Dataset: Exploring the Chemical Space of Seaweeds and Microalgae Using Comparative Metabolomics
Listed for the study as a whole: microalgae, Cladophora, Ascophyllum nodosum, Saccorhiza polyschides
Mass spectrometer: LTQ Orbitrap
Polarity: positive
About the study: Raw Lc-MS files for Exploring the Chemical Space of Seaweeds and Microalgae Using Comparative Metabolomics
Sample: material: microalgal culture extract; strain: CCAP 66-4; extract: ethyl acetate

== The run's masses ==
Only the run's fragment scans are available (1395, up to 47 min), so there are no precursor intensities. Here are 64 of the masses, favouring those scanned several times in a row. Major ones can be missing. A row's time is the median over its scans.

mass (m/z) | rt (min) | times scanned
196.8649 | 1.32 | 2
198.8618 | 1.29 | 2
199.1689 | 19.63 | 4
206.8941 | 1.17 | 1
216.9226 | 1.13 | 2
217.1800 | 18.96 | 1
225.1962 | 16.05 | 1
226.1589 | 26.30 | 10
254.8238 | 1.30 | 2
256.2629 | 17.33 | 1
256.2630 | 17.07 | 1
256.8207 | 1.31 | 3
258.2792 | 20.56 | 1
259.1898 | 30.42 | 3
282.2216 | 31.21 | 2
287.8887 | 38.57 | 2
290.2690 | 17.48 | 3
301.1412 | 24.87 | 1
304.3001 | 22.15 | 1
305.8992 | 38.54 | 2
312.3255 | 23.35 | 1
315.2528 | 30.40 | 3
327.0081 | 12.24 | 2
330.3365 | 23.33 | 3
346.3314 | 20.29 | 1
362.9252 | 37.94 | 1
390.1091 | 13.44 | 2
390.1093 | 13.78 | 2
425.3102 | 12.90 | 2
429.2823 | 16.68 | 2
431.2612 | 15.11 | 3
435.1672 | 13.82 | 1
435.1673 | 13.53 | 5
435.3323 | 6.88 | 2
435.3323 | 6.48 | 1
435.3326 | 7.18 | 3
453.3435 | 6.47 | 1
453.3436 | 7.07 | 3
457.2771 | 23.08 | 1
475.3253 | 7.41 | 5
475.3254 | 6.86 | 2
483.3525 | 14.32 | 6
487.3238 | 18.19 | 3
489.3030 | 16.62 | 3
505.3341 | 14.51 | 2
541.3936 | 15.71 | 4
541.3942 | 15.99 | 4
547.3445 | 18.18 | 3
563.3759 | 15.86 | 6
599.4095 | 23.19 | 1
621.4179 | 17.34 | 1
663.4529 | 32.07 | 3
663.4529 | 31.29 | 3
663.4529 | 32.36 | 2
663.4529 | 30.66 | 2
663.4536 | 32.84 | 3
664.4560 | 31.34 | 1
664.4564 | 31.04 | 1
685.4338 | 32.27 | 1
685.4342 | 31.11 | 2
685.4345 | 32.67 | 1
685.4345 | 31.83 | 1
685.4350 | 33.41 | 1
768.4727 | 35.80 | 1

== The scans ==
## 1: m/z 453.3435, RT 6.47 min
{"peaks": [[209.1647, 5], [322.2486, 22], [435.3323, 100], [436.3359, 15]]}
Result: [M+H]+ of C24H44N4O4; best candidate, uncertain: O=C1CCCCCNC(=O)CCCCCNC(=O)CCCCCNC(=O)CCCCCN1. (p = 0.65). Class: Lactams.
Structure candidates for C24H44N4O4 [M+H]+, most likely first: O=C1CCCCCNC(=O)CCCCCNC(=O)CCCCCNC(=O)CCCCCN1: 65%; none of these: 35%
Peak formulas, by exact mass: 209.1647: C12H21N2O+; 322.2486: C18H32N3O2+; 435.3323: C24H43N4O3+ loss of H2O

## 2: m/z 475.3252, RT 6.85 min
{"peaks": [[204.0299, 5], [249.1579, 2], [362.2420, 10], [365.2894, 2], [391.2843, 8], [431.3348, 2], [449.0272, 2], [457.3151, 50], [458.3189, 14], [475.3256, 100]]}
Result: Ion C24H44N4NaO4+, likely [M+Na]+ of C24H44N4O4; structure open. (p = 0.88).
Structure candidates for C24H44N4O4 [M+Na]+, most likely first: O=C1CCCCCNC(=O)CCCCCNC(=O)CCCCCNC(=O)CCCCCN1: 25%; CC(C)CC1NC(=O)C(CC(C)C)NC(=O)C(CC(C)C)NC(=O)C(CC(C)C)NC1=O: 16%; O=C1CCCCC(=O)NCCCCCCNC(=O)CCCCC(=O)NCCCCCCN1: 4%; none of these: 55%
Peak formulas, by exact mass: 204.0299: C10H6NO4+; 249.1579: C12H22N2NaO2+; 362.2420: C18H33N3NaO3+; 365.2894: C18H38N4NaO2+; 431.3348: C23H44N4NaO2+ loss of CO2; 457.3151: C24H42N4NaO3+ loss of H2O; 475.3256: precursor

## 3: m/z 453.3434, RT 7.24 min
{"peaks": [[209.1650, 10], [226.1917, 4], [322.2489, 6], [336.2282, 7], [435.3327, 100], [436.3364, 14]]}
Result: [M+H]+ of C24H44N4O4; best candidate, uncertain: O=C1CCCCC(=O)NCCCCCCNC(=O)CCCCC(=O)NCCCCCCN1. (p = 0.65). Class: Lactams.
Structure candidates for C24H44N4O4 [M+H]+, most likely first: O=C1CCCCC(=O)NCCCCCCNC(=O)CCCCC(=O)NCCCCCCN1: 65%; O=C1CCCCCNC(=O)CCCCCNC(=O)CCCCCNC(=O)CCCCCN1: 8%; none of these: 27%
Peak formulas, by exact mass: 209.1650: C12H21N2O+; 226.1917: C12H24N3O+; 322.2489: C18H32N3O2+; 336.2282: C18H30N3O3+; 435.3327: C24H43N4O3+ loss of H2O

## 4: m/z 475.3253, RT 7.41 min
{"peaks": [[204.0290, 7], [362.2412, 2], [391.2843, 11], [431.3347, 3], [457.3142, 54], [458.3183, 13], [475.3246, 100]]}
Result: Ion C24H44N4NaO4+, likely [M+Na]+ of C24H44N4O4; structure open. (p = 0.87).
Structure candidates for C24H44N4O4 [M+Na]+, most likely first: O=C1CCCCCNC(=O)CCCCCNC(=O)CCCCCNC(=O)CCCCCN1: 25%; CC(C)CC1NC(=O)C(CC(C)C)NC(=O)C(CC(C)C)NC(=O)C(CC(C)C)NC1=O: 16%; O=C1CCCCC(=O)NCCCCCCNC(=O)CCCCC(=O)NCCCCCCN1: 4%; none of these: 55%
Peak formulas, by exact mass: 204.0290: C10H6NO4+; 362.2412: C18H33N3NaO3+; 431.3347: C23H44N4NaO2+ loss of CO2; 457.3142: C24H42N4NaO3+ loss of H2O; 475.3246: precursor

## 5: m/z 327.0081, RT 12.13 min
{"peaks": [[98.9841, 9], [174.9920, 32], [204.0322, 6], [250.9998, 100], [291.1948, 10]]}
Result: Ion C9H19Cl3O4P+, likely [M+H]+ of C9H18Cl3O4P; structure open. (p = 0.73) Class: Organic phosphoric acids and derivatives.

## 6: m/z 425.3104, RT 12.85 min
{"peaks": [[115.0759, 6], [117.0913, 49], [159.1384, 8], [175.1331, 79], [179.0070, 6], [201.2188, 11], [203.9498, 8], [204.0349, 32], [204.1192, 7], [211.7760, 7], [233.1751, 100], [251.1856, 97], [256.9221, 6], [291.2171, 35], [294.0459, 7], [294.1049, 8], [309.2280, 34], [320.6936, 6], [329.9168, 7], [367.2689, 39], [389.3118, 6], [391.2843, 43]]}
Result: [M+H]+ of C21H44O8; a weak lead is PPG (7), CC(O)COC(C)COC(C)COC(C)COC(C)COC(C)COC(C)CO or something close to it. (p = 0.59).
Structure candidates for C21H44O8 [M+H]+, most likely first: PPG (7), CC(O)COC(C)COC(C)COC(C)COC(C)COC(C)COC(C)CO: 10%; OCCCOCCCOCCCOCCCOCCCOCCCOCCCO: 4%; none of these: 86%
Peak formulas, by exact mass: 115.0759: C6H11O2+; 117.0913: C6H13O2+; 159.1384: C9H19O2+; 175.1331: C9H19O3+; 233.1751: C12H25O4+; 251.1856: C12H27O5+; 291.2171: C15H31O5+; 309.2280: C15H33O6+; 367.2689: C18H39O7+ loss of C3H6O

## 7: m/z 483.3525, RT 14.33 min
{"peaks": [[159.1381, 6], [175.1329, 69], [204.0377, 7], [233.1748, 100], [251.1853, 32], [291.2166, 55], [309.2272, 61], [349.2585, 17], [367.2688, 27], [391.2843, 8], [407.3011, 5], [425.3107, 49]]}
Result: [M+H]+ of C24H50O9; best candidate, uncertain: PPG (8), CC(O)COC(C)COC(C)COC(C)COC(C)COC(C)COC(C)COC(C)CO. (p = 0.65). Class: Organooxygen compounds.
Structure candidates for C24H50O9 [M+H]+, most likely first: PPG (8), CC(O)COC(C)COC(C)COC(C)COC(C)COC(C)COC(C)COC(C)CO: 65%; OCCCOCCCOCCCOCCCOCCCOCCCOCCCOCCCO: 6%; none of these: 29%
Peak formulas, by exact mass: 159.1381: C9H19O2+; 175.1329: C9H19O3+; 233.1748: C12H25O4+; 251.1853: C12H27O5+; 291.2166: C15H31O5+; 309.2272: C15H33O6+; 349.2585: C18H37O6+; 367.2688: C18H39O7+; 407.3011: C21H43O7+ loss of C3H8O2; 425.3107: C21H45O8+ loss of C3H6O

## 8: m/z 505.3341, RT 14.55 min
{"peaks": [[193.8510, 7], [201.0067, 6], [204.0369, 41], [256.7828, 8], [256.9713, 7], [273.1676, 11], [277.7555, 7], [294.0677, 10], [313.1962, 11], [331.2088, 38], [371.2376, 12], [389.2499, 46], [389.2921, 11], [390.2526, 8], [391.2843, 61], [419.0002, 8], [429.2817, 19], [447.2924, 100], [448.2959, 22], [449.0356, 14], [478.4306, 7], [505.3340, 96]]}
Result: [M+Na]+ of C24H50O9; best candidate, uncertain: PPG (8), CC(O)COC(C)COC(C)COC(C)COC(C)COC(C)COC(C)COC(C)CO. (p = 0.59). Class: Organooxygen compounds. This ion alone may not settle the call.
Peak formulas, by exact mass: 273.1676: C12H26NaO5+; 331.2088: C15H32NaO6+; 389.2499: C18H38NaO7+; 429.2817: C21H42NaO7+ loss of C3H8O2; 447.2924: C21H44NaO8+ loss of C3H6O; 505.3340: precursor

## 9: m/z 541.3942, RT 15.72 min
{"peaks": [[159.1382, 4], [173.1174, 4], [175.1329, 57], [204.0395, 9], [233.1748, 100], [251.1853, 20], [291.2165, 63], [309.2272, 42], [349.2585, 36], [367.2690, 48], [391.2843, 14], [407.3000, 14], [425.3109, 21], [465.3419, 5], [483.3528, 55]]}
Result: Likely PPG (9), CC(O)COC(C)COC(C)COC(C)COC(C)COC(C)COC(C)COC(C)COC(C)CO (C27H56O10, [M+H]+). (p = 0.74).
Structure candidates for C27H56O10 [M+H]+, most likely first: PPG (9), CC(O)COC(C)COC(C)COC(C)COC(C)COC(C)COC(C)COC(C)COC(C)CO: 74%; none of these: 26%
Peak formulas, by exact mass: 159.1382: C9H19O2+; 173.1174: C9H17O3+; 175.1329: C9H19O3+; 233.1748: C12H25O4+; 251.1853: C12H27O5+; 291.2165: C15H31O5+; 309.2272: C15H33O6+; 349.2585: C18H37O6+; 367.2690: C18H39O7+; 407.3000: C21H43O7+; 425.3109: C21H45O8+; 465.3419: C24H49O8+ loss of C3H8O2; 483.3528: C24H51O9+ loss of C3H6O

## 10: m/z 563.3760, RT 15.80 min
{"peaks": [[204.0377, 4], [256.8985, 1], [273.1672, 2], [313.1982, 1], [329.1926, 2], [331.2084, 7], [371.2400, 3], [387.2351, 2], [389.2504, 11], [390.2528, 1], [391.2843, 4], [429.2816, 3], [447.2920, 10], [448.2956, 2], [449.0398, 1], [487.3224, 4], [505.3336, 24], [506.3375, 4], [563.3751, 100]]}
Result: [M+Na]+ of C27H56O10; a weak lead is PPG (9), CC(O)COC(C)COC(C)COC(C)COC(C)COC(C)COC(C)COC(C)COC(C)CO or something close to it. (p = 0.60).
Structure candidates for C27H56O10 [M+Na]+, most likely first: PPG (9), CC(O)COC(C)COC(C)COC(C)COC(C)COC(C)COC(C)COC(C)COC(C)CO: 48%; none of these: 52%
Peak formulas, by exact mass: 273.1672: C12H26NaO5+; 313.1982: C15H30NaO5+; 329.1926: C15H30NaO6+; 331.2084: C15H32NaO6+; 371.2400: C18H36NaO6+; 387.2351: C18H36NaO7+; 389.2504: C18H38NaO7+; 391.2843: C24H39O4+; 429.2816: C21H42NaO7+; 447.2920: C21H44NaO8+; 505.3336: C24H50NaO9+ loss of C3H6O; 563.3751: precursor

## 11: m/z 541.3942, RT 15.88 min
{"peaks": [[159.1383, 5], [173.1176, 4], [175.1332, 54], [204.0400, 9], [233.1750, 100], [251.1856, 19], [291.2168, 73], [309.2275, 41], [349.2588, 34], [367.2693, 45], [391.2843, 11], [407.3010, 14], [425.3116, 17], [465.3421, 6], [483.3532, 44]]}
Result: Likely PPG (9), CC(O)COC(C)COC(C)COC(C)COC(C)COC(C)COC(C)COC(C)COC(C)CO (C27H56O10, [M+H]+). (p = 0.74).
Structure candidates for C27H56O10 [M+H]+, most likely first: PPG (9), CC(O)COC(C)COC(C)COC(C)COC(C)COC(C)COC(C)COC(C)COC(C)CO: 74%; none of these: 26%
Peak formulas, by exact mass: 159.1383: C9H19O2+; 173.1176: C9H17O3+; 175.1332: C9H19O3+; 233.1750: C12H25O4+; 251.1856: C12H27O5+; 291.2168: C15H31O5+; 309.2275: C15H33O6+; 349.2588: C18H37O6+; 367.2693: C18H39O7+; 407.3010: C21H43O7+; 425.3116: C21H45O8+; 465.3421: C24H49O8+ loss of C3H8O2; 483.3532: C24H51O9+ loss of C3H6O

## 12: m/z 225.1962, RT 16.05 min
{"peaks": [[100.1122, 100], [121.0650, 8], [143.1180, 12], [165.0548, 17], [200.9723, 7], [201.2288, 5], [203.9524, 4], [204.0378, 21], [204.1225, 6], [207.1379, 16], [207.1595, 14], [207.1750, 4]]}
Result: Likely Dicyclohexylurea, O=C(NC1CCCCC1)NC1CCCCC1 (C13H24N2O, [M+H]+). (p = 0.77).
Structure candidates for C13H24N2O [M+H]+, most likely first: Dicyclohexylurea, O=C(NC1CCCCC1)NC1CCCCC1: 77%; none of these: 23%
Peak formulas, by exact mass: 100.1122: C6H14N+; 121.0650: C8H9O+; 143.1180: C7H15N2O+ loss of C6H10

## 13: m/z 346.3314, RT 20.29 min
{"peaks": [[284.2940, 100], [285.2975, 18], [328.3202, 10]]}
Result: [M+H]+ of C20H43NO3; a weak lead is 2-[2-(2-hydroxyethoxy)ethyl-tetradecylamino]ethanol, CCCCCCCCCCCCCCN(CCO)CCOCCO or something close to it. (p = 0.64). Class: Organonitrogen compounds.
Peak formulas, by exact mass: 284.2940: C18H38NO+ loss of C2H6O2; 328.3202: C20H42NO2+ loss of H2O

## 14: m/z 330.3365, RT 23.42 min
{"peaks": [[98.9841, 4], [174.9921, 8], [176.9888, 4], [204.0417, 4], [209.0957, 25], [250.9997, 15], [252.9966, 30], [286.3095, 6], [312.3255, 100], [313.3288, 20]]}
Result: Ion C20H44NO2+, likely [M+H]+ of C20H43NO2; structure open. (p = 0.70).
Structure candidates for C20H43NO2 [M+H]+, most likely first: 2-[hexadecyl(2-hydroxyethyl)amino]ethanol, CCCCCCCCCCCCCCCCN(CCO)CCO: 19%; none of these: 81%
Peak formulas, by exact mass: 286.3095: C18H40NO+ loss of C2H4O; 312.3255: C20H42NO+ loss of H2O

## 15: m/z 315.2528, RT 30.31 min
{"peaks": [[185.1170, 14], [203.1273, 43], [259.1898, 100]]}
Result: Likely Dibutyl sebacate, CCCCOC(=O)CCCCCCCCC(=O)OCCCC (C18H34O4, [M+H]+). (p = 0.87). Class: Fatty Acyls.
Structure candidates for C18H34O4 [M+H]+, most likely first: Dibutyl sebacate, CCCCOC(=O)CCCCCCCCC(=O)OCCCC: 87%; none of these: 13%
Peak formulas, by exact mass: 185.1170: C10H17O3+; 203.1273: C10H19O4+; 259.1898: C14H27O4+ loss of C4H8

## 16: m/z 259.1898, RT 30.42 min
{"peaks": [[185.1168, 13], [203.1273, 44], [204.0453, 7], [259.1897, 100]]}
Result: Ion C14H27O4+, likely [M+H]+ of C14H26O4; structure open. This scan alone may not settle the call. (p = 0.79).
Structure candidates for C14H26O4 [M+H]+, most likely first: dibutyladipate, CCCCOC(=O)CCCCC(=O)OCCCC: 8%; Diisobutyl adipate, CC(C)COC(=O)CCCCC(=O)OCC(C)C: 4%; 10-butoxy-10-oxodecanoic acid, CCCCOC(=O)CCCCCCCCC(=O)O (in silico): 3%; none of these: 85%
Peak formulas, by exact mass: 185.1168: C10H17O3+ loss of C4H10O; 203.1273: C10H19O4+ loss of C4H8; 259.1897: precursor

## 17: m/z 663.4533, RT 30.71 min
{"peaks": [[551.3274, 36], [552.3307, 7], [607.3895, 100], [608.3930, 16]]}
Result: [M+H]+ of C42H63O4P; probably Tris(2,4-di-tert-butylphenyl)phosphate, CC(C)(C)c1ccc(OP(=O)(Oc2ccc(C(C)(C)C)cc2C(C)(C)C)Oc2ccc(C(C)(C)C)cc2C(C)(C)C)c(C(C)(C)C)c1 or a near isomer. (p = 0.82). Class: Organic phosphoric acids and derivatives.
Structure candidates for C42H63O4P [M+H]+, most likely first: Tris(2,4-di-tert-butylphenyl)phosphate, CC(C)(C)c1ccc(OP(=O)(Oc2ccc(C(C)(C)C)cc2C(C)(C)C)Oc2ccc(C(C)(C)C)cc2C(C)(C)C)c(C(C)(C)C)c1: 44%; none of these: 56%
Peak formulas, by exact mass: 551.3274: C34H48O4P+; 607.3895: C38H56O4P+ loss of C4H8

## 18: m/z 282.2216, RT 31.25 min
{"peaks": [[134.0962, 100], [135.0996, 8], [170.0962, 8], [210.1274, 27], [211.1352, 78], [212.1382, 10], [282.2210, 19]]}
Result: Ion C20H28N+, likely [M+H]+ of C20H27N; structure open. (p = 0.99). Class: Benzene and substituted derivatives.
Structure candidates for C20H27N [M+H]+, most likely first: N-phenyl-4-(2,4,4-trimethylpentan-2-yl)aniline, CC(C)(C)CC(C)(C)c1ccc(Nc2ccccc2)cc1: 32%; DBDPA, CC(C)(C)c1ccc(Nc2ccc(C(C)(C)C)cc2)cc1: 4%; none of these: 64%
Peak formulas, by exact mass: 134.0962: C9H12N+; 170.0962: C12H12N+; 210.1274: C15H16N+ loss of C5H12; 211.1352: C15H17N+•; 282.2210: precursor

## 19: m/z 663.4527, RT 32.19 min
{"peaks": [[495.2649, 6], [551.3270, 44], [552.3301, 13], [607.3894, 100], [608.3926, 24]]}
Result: [M+H]+ of C42H63O4P; probably Tris(2,4-di-tert-butylphenyl)phosphate, CC(C)(C)c1ccc(OP(=O)(Oc2ccc(C(C)(C)C)cc2C(C)(C)C)Oc2ccc(C(C)(C)C)cc2C(C)(C)C)c(C(C)(C)C)c1 or a near isomer. (p = 0.83). Class: Organic phosphoric acids and derivatives.
Structure candidates for C42H63O4P [M+H]+, most likely first: Tris(2,4-di-tert-butylphenyl)phosphate, CC(C)(C)c1ccc(OP(=O)(Oc2ccc(C(C)(C)C)cc2C(C)(C)C)Oc2ccc(C(C)(C)C)cc2C(C)(C)C)c(C(C)(C)C)c1: 44%; none of these: 56%
Peak formulas, by exact mass: 495.2649: C30H40O4P+; 551.3270: C34H48O4P+; 607.3894: C38H56O4P+ loss of C4H8

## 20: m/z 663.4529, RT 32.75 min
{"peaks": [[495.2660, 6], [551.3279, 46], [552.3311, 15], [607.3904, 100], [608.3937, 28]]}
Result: [M+H]+ of C42H63O4P; probably Tris(2,4-di-tert-butylphenyl)phosphate, CC(C)(C)c1ccc(OP(=O)(Oc2ccc(C(C)(C)C)cc2C(C)(C)C)Oc2ccc(C(C)(C)C)cc2C(C)(C)C)c(C(C)(C)C)c1 or a near isomer. (p = 0.83). Class: Organic phosphoric acids and derivatives.
Structure candidates for C42H63O4P [M+H]+, most likely first: Tris(2,4-di-tert-butylphenyl)phosphate, CC(C)(C)c1ccc(OP(=O)(Oc2ccc(C(C)(C)C)cc2C(C)(C)C)Oc2ccc(C(C)(C)C)cc2C(C)(C)C)c(C(C)(C)C)c1: 44%; none of these: 56%
Peak formulas, by exact mass: 495.2660: C30H40O4P+; 551.3279: C34H48O4P+; 607.3904: C38H56O4P+ loss of C4H8

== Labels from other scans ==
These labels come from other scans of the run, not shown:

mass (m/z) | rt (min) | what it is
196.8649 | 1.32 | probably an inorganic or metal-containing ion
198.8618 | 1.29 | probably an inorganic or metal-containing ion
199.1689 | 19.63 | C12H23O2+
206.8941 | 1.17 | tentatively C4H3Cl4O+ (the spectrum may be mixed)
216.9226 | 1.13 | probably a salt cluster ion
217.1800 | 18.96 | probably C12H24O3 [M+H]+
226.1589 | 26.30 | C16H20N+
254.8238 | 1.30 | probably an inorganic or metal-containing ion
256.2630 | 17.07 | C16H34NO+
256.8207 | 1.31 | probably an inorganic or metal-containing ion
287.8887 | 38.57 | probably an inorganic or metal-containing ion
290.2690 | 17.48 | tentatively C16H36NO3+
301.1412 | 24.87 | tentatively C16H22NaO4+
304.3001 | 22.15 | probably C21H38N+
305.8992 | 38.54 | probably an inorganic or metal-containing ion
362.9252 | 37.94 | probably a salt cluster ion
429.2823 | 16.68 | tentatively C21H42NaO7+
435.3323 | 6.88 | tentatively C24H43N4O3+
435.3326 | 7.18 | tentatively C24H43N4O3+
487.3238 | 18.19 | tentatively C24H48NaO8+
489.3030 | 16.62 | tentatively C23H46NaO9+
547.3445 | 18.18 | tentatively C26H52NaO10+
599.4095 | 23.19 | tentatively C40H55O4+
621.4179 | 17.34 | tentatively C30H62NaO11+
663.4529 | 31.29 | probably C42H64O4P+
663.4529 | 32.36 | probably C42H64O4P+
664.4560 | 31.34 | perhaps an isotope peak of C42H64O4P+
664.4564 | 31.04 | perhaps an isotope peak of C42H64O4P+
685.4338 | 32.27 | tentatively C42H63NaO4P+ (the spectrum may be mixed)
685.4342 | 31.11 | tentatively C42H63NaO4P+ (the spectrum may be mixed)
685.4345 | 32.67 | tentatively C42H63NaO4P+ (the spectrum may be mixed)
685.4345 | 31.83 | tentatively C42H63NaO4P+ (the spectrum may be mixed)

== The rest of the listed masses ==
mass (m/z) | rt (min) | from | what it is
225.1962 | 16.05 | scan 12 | likely Dicyclohexylurea, C13H24N2O [M+H]+, usually a lab contaminant
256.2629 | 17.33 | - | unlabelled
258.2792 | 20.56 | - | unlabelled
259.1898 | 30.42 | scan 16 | probably C14H26O4 [M+H]+
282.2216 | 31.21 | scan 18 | probably C20H27N [M+H]+
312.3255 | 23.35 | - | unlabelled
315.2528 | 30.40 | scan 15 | likely Dibutyl sebacate, C18H34O4 [M+H]+, usually a lab contaminant
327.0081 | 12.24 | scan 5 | probably C9H18Cl3O4P [M+H]+
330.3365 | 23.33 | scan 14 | probably C20H43NO2 [M+H]+
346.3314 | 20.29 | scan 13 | tentatively 2-[2-(2-hydroxyethoxy)ethyl-tetradecylamino]ethanol or an isomer, C20H43NO3 [M+H]+, usually a lab contaminant
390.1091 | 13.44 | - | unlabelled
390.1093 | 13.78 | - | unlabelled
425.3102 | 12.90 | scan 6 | tentatively PPG (7) or an isomer, C21H44O8 [M+H]+, usually a lab contaminant
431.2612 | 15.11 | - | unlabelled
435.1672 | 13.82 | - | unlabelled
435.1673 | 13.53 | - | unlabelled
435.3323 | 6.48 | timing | probably [M+H-H2O]+ of the molecule that gives 453.3435 (tentatively O=C1CCCCCNC(=O)CCCCCNC(=O)CCCCCNC(=O)CCCCCN1), usually a lab contaminant
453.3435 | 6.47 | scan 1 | tentatively O=C1CCCCCNC(=O)CCCCCNC(=O)CCCCCNC(=O)CCCCCN1, C24H44N4O4 [M+H]+, usually a lab contaminant
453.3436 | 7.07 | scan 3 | tentatively O=C1CCCCC(=O)NCCCCCCNC(=O)CCCCC(=O)NCCCCCCN1, C24H44N4O4 [M+H]+, usually a lab contaminant
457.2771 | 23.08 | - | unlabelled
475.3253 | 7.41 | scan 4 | probably C24H44N4O4 [M+Na]+
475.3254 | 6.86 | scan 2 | probably C24H44N4O4 [M+Na]+
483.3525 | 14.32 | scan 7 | tentatively PPG (8), C24H50O9 [M+H]+, usually a lab contaminant
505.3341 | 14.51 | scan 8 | tentatively PPG (8), C24H50O9 [M+Na]+, usually a lab contaminant
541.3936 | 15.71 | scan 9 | likely PPG (9), C27H56O10 [M+H]+, usually a lab contaminant
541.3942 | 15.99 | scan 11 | likely PPG (9), C27H56O10 [M+H]+, usually a lab contaminant
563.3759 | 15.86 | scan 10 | tentatively PPG (9) or an isomer, C27H56O10 [M+Na]+, usually a lab contaminant
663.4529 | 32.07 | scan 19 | likely Tris(2,4-di-tert-butylphenyl)phosphate or an isomer, C42H63O4P [M+H]+, usually a lab contaminant
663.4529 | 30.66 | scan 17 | likely Tris(2,4-di-tert-butylphenyl)phosphate or an isomer, C42H63O4P [M+H]+, usually a lab contaminant
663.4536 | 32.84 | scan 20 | likely Tris(2,4-di-tert-butylphenyl)phosphate or an isomer, C42H63O4P [M+H]+, usually a lab contaminant
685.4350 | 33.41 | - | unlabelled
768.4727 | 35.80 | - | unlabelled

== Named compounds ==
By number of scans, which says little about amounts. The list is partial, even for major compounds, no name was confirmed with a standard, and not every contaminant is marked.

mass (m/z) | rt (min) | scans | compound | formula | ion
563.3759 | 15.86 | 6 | tentatively PPG (9) or an isomer, usually a lab contaminant | C27H56O10 | [M+Na]+
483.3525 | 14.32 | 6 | tentatively PPG (8), usually a lab contaminant | C24H50O9 | [M+H]+
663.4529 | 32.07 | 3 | likely Tris(2,4-di-tert-butylphenyl)phosphate or an isomer, usually a lab contaminant | C42H63O4P | [M+H]+
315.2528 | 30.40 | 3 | likely Dibutyl sebacate, usually a lab contaminant | C18H34O4 | [M+H]+
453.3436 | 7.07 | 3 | tentatively O=C1CCCCC(=O)NCCCCCCNC(=O)CCCCC(=O)NCCCCCCN1, usually a lab contaminant | C24H44N4O4 | [M+H]+
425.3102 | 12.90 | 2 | tentatively PPG (7) or an isomer, usually a lab contaminant | C21H44O8 | [M+H]+
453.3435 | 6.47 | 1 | tentatively O=C1CCCCCNC(=O)CCCCCNC(=O)CCCCCNC(=O)CCCCCN1, usually a lab contaminant | C24H44N4O4 | [M+H]+
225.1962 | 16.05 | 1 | likely Dicyclohexylurea, usually a lab contaminant | C13H24N2O | [M+H]+
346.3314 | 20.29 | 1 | tentatively 2-[2-(2-hydroxyethoxy)ethyl-tetradecylamino]ethanol or an isomer, usually a lab contaminant | C20H43NO3 | [M+H]+